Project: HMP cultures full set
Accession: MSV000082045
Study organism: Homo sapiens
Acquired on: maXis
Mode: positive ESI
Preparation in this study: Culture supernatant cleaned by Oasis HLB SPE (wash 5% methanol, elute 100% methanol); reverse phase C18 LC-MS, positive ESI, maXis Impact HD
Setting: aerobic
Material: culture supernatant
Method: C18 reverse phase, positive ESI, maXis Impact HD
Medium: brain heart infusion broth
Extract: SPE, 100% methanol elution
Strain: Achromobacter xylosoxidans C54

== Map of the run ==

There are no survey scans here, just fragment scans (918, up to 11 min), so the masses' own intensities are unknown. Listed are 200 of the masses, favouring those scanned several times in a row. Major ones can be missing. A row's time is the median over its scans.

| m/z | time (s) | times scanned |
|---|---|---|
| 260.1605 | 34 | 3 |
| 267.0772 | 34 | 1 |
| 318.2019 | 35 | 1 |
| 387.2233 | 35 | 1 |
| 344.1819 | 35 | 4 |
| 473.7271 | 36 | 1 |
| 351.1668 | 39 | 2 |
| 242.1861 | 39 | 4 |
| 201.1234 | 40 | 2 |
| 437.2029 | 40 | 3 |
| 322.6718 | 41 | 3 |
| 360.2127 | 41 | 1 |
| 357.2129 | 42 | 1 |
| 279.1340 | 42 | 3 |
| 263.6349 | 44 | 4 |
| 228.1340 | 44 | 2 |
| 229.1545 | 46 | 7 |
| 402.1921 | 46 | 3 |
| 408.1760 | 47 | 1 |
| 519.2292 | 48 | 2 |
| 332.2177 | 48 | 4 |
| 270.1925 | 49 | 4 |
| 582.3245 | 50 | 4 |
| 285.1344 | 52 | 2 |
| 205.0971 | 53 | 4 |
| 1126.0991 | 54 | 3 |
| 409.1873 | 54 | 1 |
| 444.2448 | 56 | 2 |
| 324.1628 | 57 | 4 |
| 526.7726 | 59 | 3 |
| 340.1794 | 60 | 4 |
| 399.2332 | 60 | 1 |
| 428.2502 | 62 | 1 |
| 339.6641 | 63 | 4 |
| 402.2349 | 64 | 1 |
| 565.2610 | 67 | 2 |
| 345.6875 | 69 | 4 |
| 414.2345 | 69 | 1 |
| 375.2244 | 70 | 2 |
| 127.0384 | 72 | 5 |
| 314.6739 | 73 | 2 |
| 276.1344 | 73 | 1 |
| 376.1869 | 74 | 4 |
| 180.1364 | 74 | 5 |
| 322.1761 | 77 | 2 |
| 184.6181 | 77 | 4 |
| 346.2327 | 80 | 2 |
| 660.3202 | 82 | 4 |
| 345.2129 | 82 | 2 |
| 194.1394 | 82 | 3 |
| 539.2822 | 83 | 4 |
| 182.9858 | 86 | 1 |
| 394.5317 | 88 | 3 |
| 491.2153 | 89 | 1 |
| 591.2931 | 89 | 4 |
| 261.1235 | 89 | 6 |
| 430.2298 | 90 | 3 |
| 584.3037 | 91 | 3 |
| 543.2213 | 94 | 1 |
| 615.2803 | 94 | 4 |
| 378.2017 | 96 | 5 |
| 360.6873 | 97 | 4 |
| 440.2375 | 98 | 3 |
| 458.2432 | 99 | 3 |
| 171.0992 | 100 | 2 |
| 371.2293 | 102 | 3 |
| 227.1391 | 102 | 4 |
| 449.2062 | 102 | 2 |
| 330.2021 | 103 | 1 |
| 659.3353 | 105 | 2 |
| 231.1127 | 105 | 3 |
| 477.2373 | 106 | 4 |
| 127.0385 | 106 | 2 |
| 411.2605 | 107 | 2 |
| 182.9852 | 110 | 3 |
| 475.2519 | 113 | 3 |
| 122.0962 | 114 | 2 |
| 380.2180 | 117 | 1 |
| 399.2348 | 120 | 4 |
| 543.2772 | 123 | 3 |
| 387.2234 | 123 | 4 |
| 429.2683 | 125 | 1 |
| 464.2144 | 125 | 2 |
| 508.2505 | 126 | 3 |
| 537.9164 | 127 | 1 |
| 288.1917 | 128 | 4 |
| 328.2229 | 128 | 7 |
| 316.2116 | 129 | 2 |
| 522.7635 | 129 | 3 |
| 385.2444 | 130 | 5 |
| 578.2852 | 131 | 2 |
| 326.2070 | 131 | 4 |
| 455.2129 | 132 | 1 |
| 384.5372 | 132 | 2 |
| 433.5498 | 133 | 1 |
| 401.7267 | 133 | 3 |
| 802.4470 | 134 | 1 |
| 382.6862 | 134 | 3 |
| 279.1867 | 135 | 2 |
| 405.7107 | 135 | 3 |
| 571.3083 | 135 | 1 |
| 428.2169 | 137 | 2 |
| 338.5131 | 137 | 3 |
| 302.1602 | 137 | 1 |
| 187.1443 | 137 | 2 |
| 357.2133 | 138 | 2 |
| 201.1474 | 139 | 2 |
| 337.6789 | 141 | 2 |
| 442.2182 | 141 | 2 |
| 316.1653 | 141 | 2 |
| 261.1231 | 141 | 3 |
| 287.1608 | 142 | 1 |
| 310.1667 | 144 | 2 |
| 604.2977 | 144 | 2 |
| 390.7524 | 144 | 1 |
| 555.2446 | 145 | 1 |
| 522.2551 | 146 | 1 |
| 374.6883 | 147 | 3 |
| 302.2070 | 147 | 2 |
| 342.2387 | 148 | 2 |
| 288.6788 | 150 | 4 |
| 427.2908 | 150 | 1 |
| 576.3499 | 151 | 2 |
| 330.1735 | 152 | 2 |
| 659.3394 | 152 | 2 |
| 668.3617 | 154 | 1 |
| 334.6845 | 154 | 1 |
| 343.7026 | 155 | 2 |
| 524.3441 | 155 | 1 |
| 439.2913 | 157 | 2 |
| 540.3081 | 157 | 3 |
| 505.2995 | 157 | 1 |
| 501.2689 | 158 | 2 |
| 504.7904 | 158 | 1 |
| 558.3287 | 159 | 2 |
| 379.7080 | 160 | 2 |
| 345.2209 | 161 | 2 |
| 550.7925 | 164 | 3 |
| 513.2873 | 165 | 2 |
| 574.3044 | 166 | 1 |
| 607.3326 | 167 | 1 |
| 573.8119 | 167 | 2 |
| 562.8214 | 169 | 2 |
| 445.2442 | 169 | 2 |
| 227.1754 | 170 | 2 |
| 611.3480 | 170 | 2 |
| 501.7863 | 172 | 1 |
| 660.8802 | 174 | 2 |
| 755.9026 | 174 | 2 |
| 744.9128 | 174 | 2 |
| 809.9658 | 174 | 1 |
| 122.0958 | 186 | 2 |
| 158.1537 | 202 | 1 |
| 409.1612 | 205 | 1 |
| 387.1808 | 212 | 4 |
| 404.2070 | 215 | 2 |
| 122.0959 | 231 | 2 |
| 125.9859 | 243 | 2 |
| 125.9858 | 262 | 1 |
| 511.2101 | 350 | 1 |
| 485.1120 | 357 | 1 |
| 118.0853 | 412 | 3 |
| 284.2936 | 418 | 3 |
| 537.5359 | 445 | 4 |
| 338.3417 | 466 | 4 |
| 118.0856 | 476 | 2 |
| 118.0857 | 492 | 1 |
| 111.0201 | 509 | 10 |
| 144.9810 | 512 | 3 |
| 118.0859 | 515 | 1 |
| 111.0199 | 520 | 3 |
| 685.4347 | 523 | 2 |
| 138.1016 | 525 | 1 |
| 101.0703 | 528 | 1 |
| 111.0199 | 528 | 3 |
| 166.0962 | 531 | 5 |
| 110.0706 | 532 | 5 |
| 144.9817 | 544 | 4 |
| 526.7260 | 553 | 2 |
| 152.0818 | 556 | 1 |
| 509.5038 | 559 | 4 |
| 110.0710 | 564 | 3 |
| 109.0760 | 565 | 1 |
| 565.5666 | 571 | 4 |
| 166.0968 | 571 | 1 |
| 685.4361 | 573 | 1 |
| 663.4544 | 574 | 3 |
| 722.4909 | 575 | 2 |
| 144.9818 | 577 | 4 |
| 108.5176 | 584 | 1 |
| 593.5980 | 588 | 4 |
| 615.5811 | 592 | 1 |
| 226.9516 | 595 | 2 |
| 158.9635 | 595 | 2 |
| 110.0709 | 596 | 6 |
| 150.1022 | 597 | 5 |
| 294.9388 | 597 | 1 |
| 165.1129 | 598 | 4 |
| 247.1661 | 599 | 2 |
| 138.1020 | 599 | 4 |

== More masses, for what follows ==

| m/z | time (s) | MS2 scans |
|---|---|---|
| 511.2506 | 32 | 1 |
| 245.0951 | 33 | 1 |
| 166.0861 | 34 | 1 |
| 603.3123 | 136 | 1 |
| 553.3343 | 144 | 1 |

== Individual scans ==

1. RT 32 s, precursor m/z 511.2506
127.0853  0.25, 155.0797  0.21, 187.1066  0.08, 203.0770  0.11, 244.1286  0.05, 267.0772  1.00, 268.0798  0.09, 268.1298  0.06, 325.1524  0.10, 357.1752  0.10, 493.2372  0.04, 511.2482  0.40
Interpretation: [M+H]+ of C22H34N6O8; probably CC(NC(=O)C1CCCN1C(=O)CNC(=O)C1CC(O)CN1C(=O)C1CCCN1C(=O)CN)C(=O)O or a near isomer. Confidence 0.72. Likely class: Polypeptides.
Peaks: m/z 511.2482 C22H35N6O8+ (precursor); m/z 493.2372 C22H33N6O7+ (H2O lost); m/z 357.1752 C15H25N4O6+; m/z 325.1524 C19H21N2O3+; m/z 267.0772 C15H11N2O3+; m/z 244.1286 C10H18N3O4+; m/z 203.0770 C6H11N4O4+; m/z 187.1066 C8H15N2O3+; m/z 155.0797 C5H9N5O+•; m/z 127.0853 C6H11N2O+

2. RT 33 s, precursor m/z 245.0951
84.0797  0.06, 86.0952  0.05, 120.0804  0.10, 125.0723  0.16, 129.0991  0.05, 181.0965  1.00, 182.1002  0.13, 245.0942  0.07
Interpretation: Tentatively Cyclo(L-Pro-OMet), C[S+]([O-])CCC1NC(=O)C2CCCN2C1=O or a related isomer (C10H16N2O3S, [M+H]+). Confidence 0.58.
Peaks: m/z 245.0942 C10H17N2O3S+ (precursor); m/z 181.0965 C9H13N2O2+ (CH4OS lost); m/z 120.0804 C8H10N+; m/z 86.0952 C5H12N+; m/z 84.0797 C5H10N+

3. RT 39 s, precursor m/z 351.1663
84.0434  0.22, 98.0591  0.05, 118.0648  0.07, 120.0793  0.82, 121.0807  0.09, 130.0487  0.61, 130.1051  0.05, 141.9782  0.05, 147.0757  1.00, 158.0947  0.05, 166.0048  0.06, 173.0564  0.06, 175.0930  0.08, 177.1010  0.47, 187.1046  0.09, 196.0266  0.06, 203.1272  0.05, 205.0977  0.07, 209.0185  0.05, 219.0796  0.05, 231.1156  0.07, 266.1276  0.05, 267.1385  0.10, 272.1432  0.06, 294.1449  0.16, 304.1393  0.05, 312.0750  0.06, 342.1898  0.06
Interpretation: [M+H]+ of C16H22N4O5; probably Gly-Phe-Gln, NCC(=O)NC(Cc1ccccc1)C(=O)NC(CCC(N)=O)C(=O)O or a near isomer. Confidence 0.72.
Peaks: m/z 294.1449 C14H20N3O4+ (C2H3NO lost); m/z 209.0185 C8H5N2O5+; m/z 205.0977 C11H13N2O2+; m/z 177.1010 C10H13N2O+; m/z 173.0564 C6H9N2O4+; m/z 147.0757 C5H11N2O3+; m/z 130.0487 C5H8NO3+; m/z 120.0793 C8H10N+; m/z 118.0648 C8H8N+; m/z 98.0591 C5H8NO+; m/z 84.0434 C4H6NO+

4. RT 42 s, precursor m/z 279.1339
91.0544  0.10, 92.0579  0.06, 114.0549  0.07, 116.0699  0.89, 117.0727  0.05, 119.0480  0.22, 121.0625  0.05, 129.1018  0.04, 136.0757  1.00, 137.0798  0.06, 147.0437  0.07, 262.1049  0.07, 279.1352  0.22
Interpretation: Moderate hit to tyrosyl-proline, NC(Cc1ccc(O)cc1)C(=O)N1CCCC1C(=O)O; C14H18N2O4 as [M+H]+. The formula is firmer than the structure.
Peaks: m/z 279.1352 C14H19N2O4+ (precursor); m/z 262.1049 C14H16NO4+ (NH3 lost); m/z 147.0437 C9H7O2+; m/z 136.0757 C8H10NO+; m/z 119.0480 C8H7O+; m/z 116.0699 C5H10NO2+; m/z 114.0549 C5H8NO2+; m/z 91.0544 C7H7+

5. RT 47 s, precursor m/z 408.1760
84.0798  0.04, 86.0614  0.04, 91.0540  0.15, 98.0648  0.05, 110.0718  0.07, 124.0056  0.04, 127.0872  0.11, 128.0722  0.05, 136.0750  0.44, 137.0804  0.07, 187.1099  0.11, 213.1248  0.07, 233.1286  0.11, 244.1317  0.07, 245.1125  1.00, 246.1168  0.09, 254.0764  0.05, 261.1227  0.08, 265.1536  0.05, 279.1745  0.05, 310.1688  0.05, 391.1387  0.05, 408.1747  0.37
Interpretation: Tentatively Tyr-Pro-Glu, NC(Cc1ccc(O)cc1)C(=O)N1CCCC1C(=O)NC(CCC(=O)O)C(=O)O or a related isomer (C19H25N3O7, [M+H]+). Confidence 0.64.
Peaks: m/z 408.1747 C19H26N3O7+ (precursor); m/z 265.1536 C14H21N2O3+; m/z 261.1227 C14H17N2O3+; m/z 254.0764 C10H12N3O5+; m/z 245.1125 C10H17N2O5+; m/z 244.1317 C15H18NO2+; m/z 233.1286 C13H17N2O2+; m/z 136.0750 C8H10NO+; m/z 127.0872 C6H11N2O+; m/z 110.0718 C5H8N3+; m/z 91.0540 C7H7+; m/z 84.0798 C5H10N+

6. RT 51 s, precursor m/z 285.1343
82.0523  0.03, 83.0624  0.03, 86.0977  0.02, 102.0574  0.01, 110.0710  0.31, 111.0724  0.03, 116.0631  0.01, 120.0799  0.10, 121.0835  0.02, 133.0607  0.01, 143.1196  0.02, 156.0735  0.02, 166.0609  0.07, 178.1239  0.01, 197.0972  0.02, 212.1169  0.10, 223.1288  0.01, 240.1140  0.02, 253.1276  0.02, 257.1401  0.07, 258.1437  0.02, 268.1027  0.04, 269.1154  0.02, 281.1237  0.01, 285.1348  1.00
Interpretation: Tentatively CYCLO(-HIS-PHE), O=C1NC(Cc2cnc[nH]2)C(=O)NC1Cc1ccccc1 or a related isomer (C15H16N4O2, [M+H]+). Confidence 0.68.
Peaks: m/z 285.1348 C15H17N4O2+ (precursor); m/z 257.1401 C14H17N4O+ (CO lost); m/z 240.1140 C14H14N3O+ (CH3NO lost); m/z 212.1169 C13H14N3+ (C2H3NO2 lost); m/z 166.0609 C7H8N3O2+; m/z 120.0799 C8H10N+; m/z 110.0710 C5H8N3+

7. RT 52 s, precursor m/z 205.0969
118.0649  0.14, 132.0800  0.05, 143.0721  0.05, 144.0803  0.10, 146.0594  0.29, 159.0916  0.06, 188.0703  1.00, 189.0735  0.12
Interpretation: [M+H]+, C11H12N2O2, NC(Cc1c[nH]c2ccccc12)C(=O)O, Tryptophan [level 2] Alternative with the same formula: O=C(O)CNCc1c[nH]c2ccccc12.
Peaks: m/z 188.0703 C11H10NO2+ (NH3 lost); m/z 159.0916 C10H11N2+ (CH2O2 lost); m/z 146.0594 C9H8NO+ (C2H5NO lost); m/z 144.0803 C10H10N+ (CH3NO2 lost); m/z 132.0800 C9H10N+ (C2H3NO2 lost); m/z 118.0649 C8H8N+ (C3H5NO2 lost)

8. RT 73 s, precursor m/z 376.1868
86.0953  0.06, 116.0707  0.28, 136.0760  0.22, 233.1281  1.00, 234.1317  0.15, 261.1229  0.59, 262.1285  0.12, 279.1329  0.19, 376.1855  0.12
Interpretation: [M+H]+ of C19H25N3O5; probably Pro-Tyr-Pro, O=C(NC(Cc1ccc(O)cc1)C(=O)N1CCCC1C(=O)O)C1CCCN1 or a near isomer. Confidence 0.73.
Peaks: m/z 376.1855 C19H26N3O5+ (precursor); m/z 279.1329 C14H19N2O4+ (C5H7NO lost); m/z 261.1229 C14H17N2O3+; m/z 233.1281 C13H17N2O2+; m/z 136.0760 C8H10NO+; m/z 116.0707 C5H10NO2+; m/z 86.0953 C5H12N+

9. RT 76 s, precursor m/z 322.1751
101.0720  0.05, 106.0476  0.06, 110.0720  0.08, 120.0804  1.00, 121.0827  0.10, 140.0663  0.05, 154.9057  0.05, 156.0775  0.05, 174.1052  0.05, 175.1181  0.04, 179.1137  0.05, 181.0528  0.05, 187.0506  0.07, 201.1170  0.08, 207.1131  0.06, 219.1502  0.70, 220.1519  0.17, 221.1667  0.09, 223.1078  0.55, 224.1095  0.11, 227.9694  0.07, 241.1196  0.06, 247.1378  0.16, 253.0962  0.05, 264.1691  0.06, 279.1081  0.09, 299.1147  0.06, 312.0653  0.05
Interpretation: [M+H]+ of C16H23N3O4; probably Val-Phe-Gly, CC(C)C(N)C(=O)NC(Cc1ccccc1)C(=O)NCC(=O)O or a near isomer. Confidence 0.75. Likely class: Polypeptides.
Peaks: m/z 264.1691 C14H22N3O2+ (C2H2O2 lost); m/z 223.1078 C11H15N2O3+ (C5H9NO lost); m/z 219.1502 C13H19N2O+; m/z 207.1131 C11H15N2O2+; m/z 120.0804 C8H10N+

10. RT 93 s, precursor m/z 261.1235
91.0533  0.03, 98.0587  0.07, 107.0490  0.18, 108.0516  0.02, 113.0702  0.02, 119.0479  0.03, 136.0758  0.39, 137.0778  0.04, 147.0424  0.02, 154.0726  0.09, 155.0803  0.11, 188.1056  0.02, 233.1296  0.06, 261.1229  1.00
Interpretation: Level 3: C14H16N2O3 | [M+H]+ | cyclo(tyrosyl-prolyl) or isomer | O=C1C(Cc2ccc(O)cc2)N=C(O)C2CCCN12.
Peaks: m/z 261.1229 C14H17N2O3+ (precursor); m/z 188.1056 C12H14NO+ (C2H3NO2 lost); m/z 155.0803 C7H11N2O2+; m/z 154.0726 C7H10N2O2+•; m/z 147.0424 C9H7O2+; m/z 136.0758 C8H10NO+; m/z 119.0479 C8H7O+; m/z 113.0702 C5H9N2O+; m/z 107.0490 C7H7O+; m/z 98.0587 C5H8NO+; m/z 91.0533 C7H7+

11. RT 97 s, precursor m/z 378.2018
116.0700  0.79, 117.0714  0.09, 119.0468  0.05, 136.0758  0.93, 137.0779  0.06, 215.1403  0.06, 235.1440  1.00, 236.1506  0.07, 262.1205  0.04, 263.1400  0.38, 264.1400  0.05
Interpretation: Tentatively Tyr-Val-Pro, CC(C)C(NC(=O)C(N)Cc1ccc(O)cc1)C(=O)N1CCCC1C(=O)O or a related isomer (C19H27N3O5, [M+H]+). Confidence 0.69.
Peaks: m/z 263.1400 C14H19N2O3+; m/z 262.1205 C18H16NO+; m/z 235.1440 C13H19N2O2+; m/z 136.0758 C8H10NO+; m/z 116.0700 C5H10NO2+

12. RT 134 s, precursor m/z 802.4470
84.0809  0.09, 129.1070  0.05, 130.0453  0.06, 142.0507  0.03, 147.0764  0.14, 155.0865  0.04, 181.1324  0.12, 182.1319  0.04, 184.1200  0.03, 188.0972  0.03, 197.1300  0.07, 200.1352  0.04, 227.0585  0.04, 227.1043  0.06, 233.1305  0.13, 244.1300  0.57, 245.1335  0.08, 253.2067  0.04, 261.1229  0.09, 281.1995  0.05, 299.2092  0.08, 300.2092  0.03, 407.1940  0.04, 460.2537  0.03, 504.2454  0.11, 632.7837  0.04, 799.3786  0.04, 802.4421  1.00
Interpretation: Tentatively CC(NC(=O)C(N)CCCCN)C(=O)NC(C(=O)N1CCCC1C(=O)NC(Cc1ccc(O)cc1)C(=O)N1CCCC1C(=O)NC(CCC(N)=O)C(=O)O)C(C)C or a related isomer (C38H59N9O10, [M+H]+). A better scan would help confirm this. Confidence 0.61.
Peaks: m/z 802.4421 C38H60N9O10+ (precursor); m/z 281.1995 C19H25N2+; m/z 261.1229 C14H17N2O3+; m/z 233.1305 C18H17+; m/z 181.1324 C10H17N2O+; m/z 147.0764 C5H11N2O3+; m/z 142.0507 C6H8NO3+; m/z 84.0809 C5H10N+

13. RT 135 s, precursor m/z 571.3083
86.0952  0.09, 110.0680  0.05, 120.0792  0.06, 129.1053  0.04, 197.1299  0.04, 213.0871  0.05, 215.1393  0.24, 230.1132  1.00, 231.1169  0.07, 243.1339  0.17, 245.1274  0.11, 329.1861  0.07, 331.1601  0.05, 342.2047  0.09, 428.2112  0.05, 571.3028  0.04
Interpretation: Tentatively CCC(C)C(NC(=O)C(N)CCC(=O)O)C(=O)NC(C(=O)N1CCCC1C(=O)NC(CC(N)=O)C(=O)O)C(C)C or a related isomer (C25H42N6O9, [M+H]+). Confidence 0.51.
Peaks: m/z 571.3028 C25H43N6O9+ (precursor); m/z 428.2112 C18H30N5O7+; m/z 342.2047 C21H28NO3+; m/z 331.1601 C13H23N4O6+; m/z 329.1861 C19H25N2O3+; m/z 245.1274 C14H17N2O2+; m/z 230.1132 C9H16N3O4+; m/z 215.1393 C10H19N2O3+; m/z 120.0792 C8H10N+; m/z 86.0952 C5H12N+
Structure candidates for C25H42N6O9 [M+H]+, most likely first: CCC(C)C(NC(=O)C(N)CCC(=O)O)C(=O)NC(C(=O)N1CCCC1C(=O)NC(CC(N)=O)C(=O)O)C(C)C, p=13%; not listed, p=87%

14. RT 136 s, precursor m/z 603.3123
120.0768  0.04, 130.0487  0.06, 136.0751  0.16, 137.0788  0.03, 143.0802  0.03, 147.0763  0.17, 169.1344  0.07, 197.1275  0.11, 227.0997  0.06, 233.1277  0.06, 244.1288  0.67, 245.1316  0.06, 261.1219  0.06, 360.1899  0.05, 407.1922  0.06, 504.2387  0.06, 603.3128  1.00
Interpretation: [M+H]+ of C29H42N6O8; probably CC(C)C(N)C(=O)N1CCCC1C(=O)NC(Cc1ccc(O)cc1)C(=O)N1CCCC1C(=O)NC(CCC(N)=O)C(=O)O or a near isomer. Confidence 0.76.
Peaks: m/z 603.3128 C29H43N6O8+ (precursor); m/z 360.1899 C19H26N3O4+; m/z 261.1219 C14H17N2O3+; m/z 244.1288 C10H18N3O4+; m/z 233.1277 C13H17N2O2+; m/z 197.1275 C10H17N2O2+; m/z 169.1344 C9H17N2O+; m/z 147.0763 C5H11N2O3+; m/z 143.0802 C6H11N2O2+; m/z 136.0751 C8H10NO+; m/z 130.0487 C5H8NO3+; m/z 120.0768 C3H10N3O2+

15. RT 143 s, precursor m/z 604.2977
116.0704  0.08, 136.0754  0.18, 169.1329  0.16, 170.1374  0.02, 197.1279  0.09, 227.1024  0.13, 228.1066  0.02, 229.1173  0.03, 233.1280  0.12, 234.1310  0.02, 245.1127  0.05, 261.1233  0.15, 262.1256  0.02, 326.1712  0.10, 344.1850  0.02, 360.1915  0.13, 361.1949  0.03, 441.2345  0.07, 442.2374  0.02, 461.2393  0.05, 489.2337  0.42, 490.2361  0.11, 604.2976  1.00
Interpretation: [M+H]+ of C29H41N5O9; probably beta-casochemotide-1, CC(C)C(NC(=O)C1CCCN1C(=O)C(N)Cc1ccc(O)cc1)C(=O)NC(CCC(=O)O)C(=O)N1CCCC1C(=O)O or a near isomer. Confidence 0.77.
Peaks: m/z 604.2976 C29H42N5O9+ (precursor); m/z 489.2337 C24H33N4O7+; m/z 360.1915 C19H26N3O4+; m/z 344.1850 C20H26NO4+; m/z 326.1712 C15H24N3O5+; m/z 261.1233 C14H17N2O3+; m/z 245.1127 C10H17N2O5+; m/z 233.1280 C13H17N2O2+; m/z 229.1173 C10H17N2O4+; m/z 227.1024 C10H15N2O4+; m/z 197.1279 C10H17N2O2+; m/z 169.1329 C9H17N2O+; m/z 136.0754 C8H10NO+; m/z 116.0704 C5H10NO2+

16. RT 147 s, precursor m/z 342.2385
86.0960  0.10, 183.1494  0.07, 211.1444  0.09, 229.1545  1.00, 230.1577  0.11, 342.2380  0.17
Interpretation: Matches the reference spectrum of diprotin A. Formula C17H31N3O4, ion [M+H]+, structure C(NC(=O)C1CCCN1C(=O)C(N)C(C)CC)(C(=O)O)C(C)CC. Stereochemistry is not determined.
Peaks: m/z 342.2380 C17H32N3O4+ (precursor); m/z 229.1545 C11H21N2O3+; m/z 211.1444 C11H19N2O2+; m/z 183.1494 C10H19N2O+; m/z 86.0960 C5H12N+

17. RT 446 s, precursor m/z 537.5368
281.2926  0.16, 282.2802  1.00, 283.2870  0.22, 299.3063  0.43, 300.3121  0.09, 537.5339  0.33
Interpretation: Tentatively N-[2-(hexadecanoylamino)ethyl]hexadecanamide, CCCCCCCCCCCCCCCC(=O)NCCNC(=O)CCCCCCCCCCCCCCC or a related isomer (C34H68N2O2, [M+H]+). Confidence 0.67. Likely class: Fatty Acyls.
Peaks: m/z 537.5339 C34H69N2O2+ (precursor); m/z 299.3063 C18H39N2O+; m/z 282.2802 C18H36NO+; m/z 281.2926 C18H37N2+

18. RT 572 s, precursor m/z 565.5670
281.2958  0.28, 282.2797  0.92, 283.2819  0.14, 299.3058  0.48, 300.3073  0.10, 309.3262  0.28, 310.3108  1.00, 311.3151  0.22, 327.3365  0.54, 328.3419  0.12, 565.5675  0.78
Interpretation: [M+H]+ of C36H72N2O2; probably N-[2-(hexadecanoylamino)ethyl]octadecanamide, CCCCCCCCCCCCCCCCCC(=O)NCCNC(=O)CCCCCCCCCCCCCCC or a near isomer. Confidence 0.73.
Peaks: m/z 565.5675 C36H73N2O2+ (precursor); m/z 327.3365 C20H43N2O+; m/z 310.3108 C20H40NO+; m/z 309.3262 C20H41N2+; m/z 299.3058 C18H39N2O+; m/z 282.2797 C18H36NO+; m/z 281.2958 C18H37N2+

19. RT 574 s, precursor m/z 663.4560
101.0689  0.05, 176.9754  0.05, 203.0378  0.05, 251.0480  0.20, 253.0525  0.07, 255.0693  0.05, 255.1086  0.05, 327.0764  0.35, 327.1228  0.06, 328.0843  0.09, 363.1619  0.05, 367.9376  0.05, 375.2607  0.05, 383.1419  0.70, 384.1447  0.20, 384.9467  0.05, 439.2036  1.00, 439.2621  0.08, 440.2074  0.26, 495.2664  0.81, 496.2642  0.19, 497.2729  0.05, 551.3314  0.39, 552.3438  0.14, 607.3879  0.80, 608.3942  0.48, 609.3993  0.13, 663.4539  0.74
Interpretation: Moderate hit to Tris(2,4-di-tert-butylphenyl)phosphate, c1(C(C)(C)C)cc(C(C)(C)C)ccc1OP(=O)(Oc1ccc(C(C)(C)C)cc1C(C)(C)C)Oc1ccc(C(C)(C)C)cc1C(C)(C)C; C42H63O4P as [M+H]+. The formula is firmer than the structure.
Peaks: m/z 663.4539 C42H64O4P+ (precursor); m/z 608.3942 C38H57O4P+•; m/z 607.3879 C38H56O4P+ (C4H8 lost); m/z 495.2664 C30H40O4P+; m/z 439.2036 C26H32O4P+; m/z 383.1419 C22H24O4P+; m/z 327.0764 C18H16O4P+

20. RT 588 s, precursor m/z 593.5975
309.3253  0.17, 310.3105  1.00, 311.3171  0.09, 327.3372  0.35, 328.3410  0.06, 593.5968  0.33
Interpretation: [M+H]+ of C38H76N2O2; probably CCCCCCCCCCCCCCCCCC(=O)NCCNC(=O)CCCCCCCCCCCCCCCCC or a near isomer. Confidence 0.73. Likely class: Fatty Acyls.
Peaks: m/z 593.5968 C38H77N2O2+ (precursor); m/z 327.3372 C20H43N2O+; m/z 310.3105 C20H40NO+; m/z 309.3253 C20H41N2+

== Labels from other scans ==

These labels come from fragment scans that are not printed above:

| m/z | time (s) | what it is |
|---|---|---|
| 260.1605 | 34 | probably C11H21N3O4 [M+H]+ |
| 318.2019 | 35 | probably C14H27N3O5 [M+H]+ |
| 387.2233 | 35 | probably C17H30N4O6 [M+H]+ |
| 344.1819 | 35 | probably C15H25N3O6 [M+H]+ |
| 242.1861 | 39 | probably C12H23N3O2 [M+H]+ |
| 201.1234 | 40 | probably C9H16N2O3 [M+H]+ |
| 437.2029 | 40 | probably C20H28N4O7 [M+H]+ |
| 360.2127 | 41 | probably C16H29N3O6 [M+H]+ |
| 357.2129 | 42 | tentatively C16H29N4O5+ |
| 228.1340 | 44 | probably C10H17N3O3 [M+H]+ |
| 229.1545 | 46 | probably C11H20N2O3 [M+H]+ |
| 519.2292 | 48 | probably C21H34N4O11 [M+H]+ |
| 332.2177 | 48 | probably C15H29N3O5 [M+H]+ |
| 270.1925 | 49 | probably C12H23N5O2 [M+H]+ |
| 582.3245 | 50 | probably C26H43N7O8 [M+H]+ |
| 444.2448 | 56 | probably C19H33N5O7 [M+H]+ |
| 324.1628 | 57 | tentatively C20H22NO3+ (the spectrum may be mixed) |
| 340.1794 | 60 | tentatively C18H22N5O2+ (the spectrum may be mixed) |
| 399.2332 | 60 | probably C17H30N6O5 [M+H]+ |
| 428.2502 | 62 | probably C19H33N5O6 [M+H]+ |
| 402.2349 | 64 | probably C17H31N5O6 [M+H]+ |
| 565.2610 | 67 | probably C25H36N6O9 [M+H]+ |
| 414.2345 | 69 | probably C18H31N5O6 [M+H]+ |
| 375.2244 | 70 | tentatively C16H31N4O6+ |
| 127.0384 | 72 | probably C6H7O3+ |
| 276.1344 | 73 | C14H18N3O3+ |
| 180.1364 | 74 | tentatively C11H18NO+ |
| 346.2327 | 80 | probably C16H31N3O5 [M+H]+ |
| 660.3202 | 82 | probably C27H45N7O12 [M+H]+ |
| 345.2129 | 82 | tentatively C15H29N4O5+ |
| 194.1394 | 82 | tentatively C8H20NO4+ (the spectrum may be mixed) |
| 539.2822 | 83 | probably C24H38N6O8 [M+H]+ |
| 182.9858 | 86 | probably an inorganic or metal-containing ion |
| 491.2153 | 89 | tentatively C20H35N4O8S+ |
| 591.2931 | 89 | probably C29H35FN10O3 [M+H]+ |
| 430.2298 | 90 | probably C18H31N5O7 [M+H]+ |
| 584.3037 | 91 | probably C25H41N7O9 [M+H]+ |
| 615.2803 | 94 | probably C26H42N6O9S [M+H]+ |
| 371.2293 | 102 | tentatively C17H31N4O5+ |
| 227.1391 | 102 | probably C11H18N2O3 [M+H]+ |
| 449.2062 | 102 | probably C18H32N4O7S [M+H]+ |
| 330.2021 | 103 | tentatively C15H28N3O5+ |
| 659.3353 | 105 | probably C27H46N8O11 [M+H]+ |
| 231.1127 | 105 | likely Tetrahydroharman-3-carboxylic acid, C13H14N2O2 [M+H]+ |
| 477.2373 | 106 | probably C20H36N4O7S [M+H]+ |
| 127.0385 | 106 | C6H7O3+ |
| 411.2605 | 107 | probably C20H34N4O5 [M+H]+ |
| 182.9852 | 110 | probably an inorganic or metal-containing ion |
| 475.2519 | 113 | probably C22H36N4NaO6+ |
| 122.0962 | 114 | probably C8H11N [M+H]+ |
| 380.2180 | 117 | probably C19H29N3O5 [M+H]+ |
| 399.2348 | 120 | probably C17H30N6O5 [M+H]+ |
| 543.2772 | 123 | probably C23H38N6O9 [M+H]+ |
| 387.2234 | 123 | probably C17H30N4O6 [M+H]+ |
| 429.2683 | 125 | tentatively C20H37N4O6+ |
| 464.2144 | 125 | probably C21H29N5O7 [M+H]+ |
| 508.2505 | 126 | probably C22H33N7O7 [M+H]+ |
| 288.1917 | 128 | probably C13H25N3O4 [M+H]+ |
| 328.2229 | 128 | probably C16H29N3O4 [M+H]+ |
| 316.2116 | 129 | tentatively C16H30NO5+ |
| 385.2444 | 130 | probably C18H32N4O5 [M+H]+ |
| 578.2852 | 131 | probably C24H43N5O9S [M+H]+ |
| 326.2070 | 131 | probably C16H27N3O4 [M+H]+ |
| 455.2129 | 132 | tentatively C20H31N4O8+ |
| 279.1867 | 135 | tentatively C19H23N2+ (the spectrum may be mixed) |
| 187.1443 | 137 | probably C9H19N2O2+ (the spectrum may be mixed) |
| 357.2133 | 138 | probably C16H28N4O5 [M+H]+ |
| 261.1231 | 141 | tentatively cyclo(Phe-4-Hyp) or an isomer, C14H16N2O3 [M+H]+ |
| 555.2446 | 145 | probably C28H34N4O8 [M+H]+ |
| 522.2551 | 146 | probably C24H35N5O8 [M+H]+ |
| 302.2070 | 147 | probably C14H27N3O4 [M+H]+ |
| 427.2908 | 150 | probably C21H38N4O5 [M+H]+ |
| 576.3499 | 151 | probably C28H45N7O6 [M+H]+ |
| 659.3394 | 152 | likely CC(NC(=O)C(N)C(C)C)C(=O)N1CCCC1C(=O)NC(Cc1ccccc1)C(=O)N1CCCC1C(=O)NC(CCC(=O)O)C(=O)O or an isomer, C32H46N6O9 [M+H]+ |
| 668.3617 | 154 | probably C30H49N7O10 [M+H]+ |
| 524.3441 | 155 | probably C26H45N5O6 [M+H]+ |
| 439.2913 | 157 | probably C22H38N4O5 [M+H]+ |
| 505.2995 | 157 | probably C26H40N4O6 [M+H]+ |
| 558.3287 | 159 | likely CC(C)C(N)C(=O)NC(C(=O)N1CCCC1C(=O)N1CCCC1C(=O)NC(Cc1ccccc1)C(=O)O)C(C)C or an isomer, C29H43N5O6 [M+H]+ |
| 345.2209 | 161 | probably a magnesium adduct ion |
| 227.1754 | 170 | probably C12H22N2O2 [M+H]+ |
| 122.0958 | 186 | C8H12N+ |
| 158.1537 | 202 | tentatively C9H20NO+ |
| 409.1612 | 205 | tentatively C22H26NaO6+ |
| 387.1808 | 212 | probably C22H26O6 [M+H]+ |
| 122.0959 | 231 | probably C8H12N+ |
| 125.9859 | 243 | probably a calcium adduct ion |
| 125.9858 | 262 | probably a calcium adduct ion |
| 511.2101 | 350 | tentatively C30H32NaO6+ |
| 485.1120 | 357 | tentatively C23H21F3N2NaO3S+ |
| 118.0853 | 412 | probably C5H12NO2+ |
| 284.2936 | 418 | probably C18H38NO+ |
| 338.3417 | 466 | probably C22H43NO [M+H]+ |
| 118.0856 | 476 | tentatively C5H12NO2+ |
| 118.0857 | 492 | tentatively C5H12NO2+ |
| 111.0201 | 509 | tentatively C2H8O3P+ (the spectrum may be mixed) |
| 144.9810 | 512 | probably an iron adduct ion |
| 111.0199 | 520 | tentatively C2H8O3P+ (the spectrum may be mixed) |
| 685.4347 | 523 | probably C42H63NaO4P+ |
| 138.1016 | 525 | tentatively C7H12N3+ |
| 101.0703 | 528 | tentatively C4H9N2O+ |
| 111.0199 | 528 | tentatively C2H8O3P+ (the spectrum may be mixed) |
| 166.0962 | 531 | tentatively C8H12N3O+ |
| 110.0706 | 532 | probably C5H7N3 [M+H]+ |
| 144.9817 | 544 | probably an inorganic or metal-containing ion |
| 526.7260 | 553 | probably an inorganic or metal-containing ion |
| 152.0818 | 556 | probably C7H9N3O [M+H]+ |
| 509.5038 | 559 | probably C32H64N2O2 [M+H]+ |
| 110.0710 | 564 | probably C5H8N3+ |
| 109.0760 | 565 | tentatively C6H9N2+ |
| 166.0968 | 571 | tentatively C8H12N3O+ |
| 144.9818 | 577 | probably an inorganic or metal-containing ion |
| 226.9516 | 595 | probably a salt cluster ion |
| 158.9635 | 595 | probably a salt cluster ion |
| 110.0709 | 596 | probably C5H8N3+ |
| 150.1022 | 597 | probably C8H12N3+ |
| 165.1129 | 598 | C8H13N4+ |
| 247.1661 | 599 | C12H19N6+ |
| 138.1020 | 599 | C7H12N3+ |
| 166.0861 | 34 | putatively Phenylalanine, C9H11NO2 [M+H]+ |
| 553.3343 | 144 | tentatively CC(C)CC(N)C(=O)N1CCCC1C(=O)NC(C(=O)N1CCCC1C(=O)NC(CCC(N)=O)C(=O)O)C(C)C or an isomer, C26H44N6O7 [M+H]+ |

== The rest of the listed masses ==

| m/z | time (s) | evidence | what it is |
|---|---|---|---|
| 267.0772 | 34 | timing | probably [M+Na]+ of the molecule that gives 245.0951 (tentatively Cyclo(L-Pro-OMet) or an isomer) |
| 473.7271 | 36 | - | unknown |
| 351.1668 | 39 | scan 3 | likely Gly-Phe-Gln or an isomer, C16H22N4O5 [M+H]+ |
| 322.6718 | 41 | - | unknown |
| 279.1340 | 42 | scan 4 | tentatively tyrosyl-proline or an isomer, C14H18N2O4 [M+H]+ |
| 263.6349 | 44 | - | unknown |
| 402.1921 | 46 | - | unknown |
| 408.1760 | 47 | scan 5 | tentatively Tyr-Pro-Glu or an isomer, C19H25N3O7 [M+H]+ |
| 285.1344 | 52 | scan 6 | tentatively CYCLO(-HIS-PHE) or an isomer, C15H16N4O2 [M+H]+ |
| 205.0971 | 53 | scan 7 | putatively Tryptophan or an isomer, C11H12N2O2 [M+H]+ |
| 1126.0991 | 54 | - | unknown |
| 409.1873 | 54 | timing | probably [2M+H]+ of the molecule that gives 205.0971 (putatively Tryptophan or an isomer) |
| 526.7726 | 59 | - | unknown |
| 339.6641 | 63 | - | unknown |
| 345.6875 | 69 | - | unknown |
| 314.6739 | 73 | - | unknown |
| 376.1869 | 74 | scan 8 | likely Pro-Tyr-Pro or an isomer, C19H25N3O5 [M+H]+ |
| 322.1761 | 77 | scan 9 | likely Val-Phe-Gly or an isomer, C16H23N3O4 [M+H]+ |
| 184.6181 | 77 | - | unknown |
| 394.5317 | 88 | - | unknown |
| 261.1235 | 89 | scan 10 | tentatively cyclo(tyrosyl-prolyl) or an isomer, C14H16N2O3 [M+H]+ |
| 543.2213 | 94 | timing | probably [2M+Na]+ of the molecule that gives 261.1235 (tentatively cyclo(tyrosyl-prolyl) or an isomer) |
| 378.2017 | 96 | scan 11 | tentatively Tyr-Val-Pro or an isomer, C19H27N3O5 [M+H]+ |
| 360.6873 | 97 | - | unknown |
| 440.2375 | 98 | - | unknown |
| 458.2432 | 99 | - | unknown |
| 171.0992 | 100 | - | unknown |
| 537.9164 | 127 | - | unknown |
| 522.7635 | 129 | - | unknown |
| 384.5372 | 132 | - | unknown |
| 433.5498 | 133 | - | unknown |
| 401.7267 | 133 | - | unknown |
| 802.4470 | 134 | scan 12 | tentatively CC(NC(=O)C(N)CCCCN)C(=O)NC(C(=O)N1CCCC1C(=O)NC(Cc1ccc(O)cc1)C(=O)N1CCCC1C(=O)NC(CCC(N)=O)C(=O)O)C(C)C or an isomer, C38H59N9O10 [M+H]+ |
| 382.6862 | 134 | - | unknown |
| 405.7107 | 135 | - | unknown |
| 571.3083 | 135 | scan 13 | tentatively CCC(C)C(NC(=O)C(N)CCC(=O)O)C(=O)NC(C(=O)N1CCCC1C(=O)NC(CC(N)=O)C(=O)O)C(C)C or an isomer, C25H42N6O9 [M+H]+ |
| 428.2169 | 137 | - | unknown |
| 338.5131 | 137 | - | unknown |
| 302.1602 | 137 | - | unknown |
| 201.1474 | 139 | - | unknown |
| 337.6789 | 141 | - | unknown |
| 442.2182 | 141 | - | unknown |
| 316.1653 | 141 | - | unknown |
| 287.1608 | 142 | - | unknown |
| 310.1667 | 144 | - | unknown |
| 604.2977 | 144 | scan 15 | likely beta-casochemotide-1 or an isomer, C29H41N5O9 [M+H]+ |
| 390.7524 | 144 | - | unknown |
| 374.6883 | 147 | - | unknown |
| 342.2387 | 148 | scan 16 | putatively diprotin A or an isomer, C17H31N3O4 [M+H]+ |
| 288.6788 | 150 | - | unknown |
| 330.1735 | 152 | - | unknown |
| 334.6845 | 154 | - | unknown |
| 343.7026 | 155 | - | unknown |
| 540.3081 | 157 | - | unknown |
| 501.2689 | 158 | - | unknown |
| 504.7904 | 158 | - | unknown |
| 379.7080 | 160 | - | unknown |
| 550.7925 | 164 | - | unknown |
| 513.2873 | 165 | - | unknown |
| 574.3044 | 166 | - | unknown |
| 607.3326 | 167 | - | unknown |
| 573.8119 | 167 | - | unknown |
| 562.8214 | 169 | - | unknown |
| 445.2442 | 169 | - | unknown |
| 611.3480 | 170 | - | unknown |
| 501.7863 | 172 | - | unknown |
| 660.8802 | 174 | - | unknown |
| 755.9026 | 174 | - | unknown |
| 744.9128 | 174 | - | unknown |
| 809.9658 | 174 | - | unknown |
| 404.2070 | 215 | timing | probably [M+NH4]+ of the molecule that gives 387.1808 (C22H26O6) |
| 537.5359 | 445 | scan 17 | tentatively N-[2-(hexadecanoylamino)ethyl]hexadecanamide or an isomer, C34H68N2O2 [M+H]+, usually a lab contaminant |
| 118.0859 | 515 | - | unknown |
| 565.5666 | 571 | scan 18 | likely N-[2-(hexadecanoylamino)ethyl]octadecanamide or an isomer, C36H72N2O2 [M+H]+, usually a lab contaminant |
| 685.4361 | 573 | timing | probably [M+Na]+ of the molecule that gives 663.4544 (tentatively Tris(2,4-di-tert-butylphenyl)phosphate or an isomer), usually a lab contaminant |
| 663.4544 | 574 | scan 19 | tentatively Tris(2,4-di-tert-butylphenyl)phosphate or an isomer, C42H63O4P [M+H]+, usually a lab contaminant |
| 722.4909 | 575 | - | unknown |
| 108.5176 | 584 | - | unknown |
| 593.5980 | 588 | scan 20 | likely CCCCCCCCCCCCCCCCCC(=O)NCCNC(=O)CCCCCCCCCCCCCCCCC or an isomer, C38H76N2O2 [M+H]+, usually a lab contaminant |
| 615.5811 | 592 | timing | probably [M+Na]+ of the molecule that gives 593.5980 (C38H76N2O2), usually a lab contaminant |
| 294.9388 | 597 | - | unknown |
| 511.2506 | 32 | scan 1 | likely CC(NC(=O)C1CCCN1C(=O)CNC(=O)C1CC(O)CN1C(=O)C1CCCN1C(=O)CN)C(=O)O or an isomer, C22H34N6O8 [M+H]+ |
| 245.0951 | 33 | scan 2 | tentatively Cyclo(L-Pro-OMet) or an isomer, C10H16N2O3S [M+H]+ |
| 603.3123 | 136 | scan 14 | likely CC(C)C(N)C(=O)N1CCCC1C(=O)NC(Cc1ccc(O)cc1)C(=O)N1CCCC1C(=O)NC(CCC(N)=O)C(=O)O or an isomer, C29H42N6O8 [M+H]+ |

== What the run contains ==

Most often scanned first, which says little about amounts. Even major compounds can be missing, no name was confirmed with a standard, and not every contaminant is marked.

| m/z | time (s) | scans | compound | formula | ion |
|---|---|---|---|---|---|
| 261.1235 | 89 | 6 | tentatively cyclo(tyrosyl-prolyl) or an isomer | C14H16N2O3 | [M+H]+ |
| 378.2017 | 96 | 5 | tentatively Tyr-Val-Pro or an isomer | C19H27N3O5 | [M+H]+ |
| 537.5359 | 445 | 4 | tentatively N-[2-(hexadecanoylamino)ethyl]hexadecanamide or an isomer, usually a lab contaminant | C34H68N2O2 | [M+H]+ |
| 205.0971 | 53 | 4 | putatively Tryptophan or an isomer | C11H12N2O2 | [M+H]+ |
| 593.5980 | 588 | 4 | likely CCCCCCCCCCCCCCCCCC(=O)NCCNC(=O)CCCCCCCCCCCCCCCCC or an isomer, usually a lab contaminant | C38H76N2O2 | [M+H]+ |
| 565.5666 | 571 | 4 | likely N-[2-(hexadecanoylamino)ethyl]octadecanamide or an isomer, usually a lab contaminant | C36H72N2O2 | [M+H]+ |
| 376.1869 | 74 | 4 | likely Pro-Tyr-Pro or an isomer | C19H25N3O5 | [M+H]+ |
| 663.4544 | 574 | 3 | tentatively Tris(2,4-di-tert-butylphenyl)phosphate or an isomer, usually a lab contaminant | C42H63O4P | [M+H]+ |
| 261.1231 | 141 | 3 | tentatively cyclo(Phe-4-Hyp) or an isomer | C14H16N2O3 | [M+H]+ |
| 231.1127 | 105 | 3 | likely Tetrahydroharman-3-carboxylic acid | C13H14N2O2 | [M+H]+ |
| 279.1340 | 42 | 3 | tentatively tyrosyl-proline or an isomer | C14H18N2O4 | [M+H]+ |
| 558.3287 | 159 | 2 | likely CC(C)C(N)C(=O)NC(C(=O)N1CCCC1C(=O)N1CCCC1C(=O)NC(Cc1ccccc1)C(=O)O)C(C)C or an isomer | C29H43N5O6 | [M+H]+ |
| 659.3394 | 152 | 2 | likely CC(NC(=O)C(N)C(C)C)C(=O)N1CCCC1C(=O)NC(Cc1ccccc1)C(=O)N1CCCC1C(=O)NC(CCC(=O)O)C(=O)O or an isomer | C32H46N6O9 | [M+H]+ |
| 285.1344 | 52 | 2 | tentatively CYCLO(-HIS-PHE) or an isomer | C15H16N4O2 | [M+H]+ |
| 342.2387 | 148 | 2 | putatively diprotin A or an isomer | C17H31N3O4 | [M+H]+ |
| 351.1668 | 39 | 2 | likely Gly-Phe-Gln or an isomer | C16H22N4O5 | [M+H]+ |
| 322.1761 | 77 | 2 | likely Val-Phe-Gly or an isomer | C16H23N3O4 | [M+H]+ |
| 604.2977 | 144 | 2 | likely beta-casochemotide-1 or an isomer | C29H41N5O9 | [M+H]+ |
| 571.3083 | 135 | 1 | tentatively CCC(C)C(NC(=O)C(N)CCC(=O)O)C(=O)NC(C(=O)N1CCCC1C(=O)NC(CC(N)=O)C(=O)O)C(C)C or an isomer | C25H42N6O9 | [M+H]+ |
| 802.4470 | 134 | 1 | tentatively CC(NC(=O)C(N)CCCCN)C(=O)NC(C(=O)N1CCCC1C(=O)NC(Cc1ccc(O)cc1)C(=O)N1CCCC1C(=O)NC(CCC(N)=O)C(=O)O)C(C)C or an isomer | C38H59N9O10 | [M+H]+ |
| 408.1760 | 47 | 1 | tentatively Tyr-Pro-Glu or an isomer | C19H25N3O7 | [M+H]+ |
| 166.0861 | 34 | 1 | putatively Phenylalanine | C9H11NO2 | [M+H]+ |
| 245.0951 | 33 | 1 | tentatively Cyclo(L-Pro-OMet) or an isomer | C10H16N2O3S | [M+H]+ |
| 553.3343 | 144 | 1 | tentatively CC(C)CC(N)C(=O)N1CCCC1C(=O)NC(C(=O)N1CCCC1C(=O)NC(CCC(N)=O)C(=O)O)C(C)C or an isomer | C26H44N6O7 | [M+H]+ |
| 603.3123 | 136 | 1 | likely CC(C)C(N)C(=O)N1CCCC1C(=O)NC(Cc1ccc(O)cc1)C(=O)N1CCCC1C(=O)NC(CCC(N)=O)C(=O)O or an isomer | C29H42N6O8 | [M+H]+ |
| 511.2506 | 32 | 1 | likely CC(NC(=O)C1CCCN1C(=O)CNC(=O)C1CC(O)CN1C(=O)C1CCCN1C(=O)CN)C(=O)O or an isomer | C22H34N6O8 | [M+H]+ |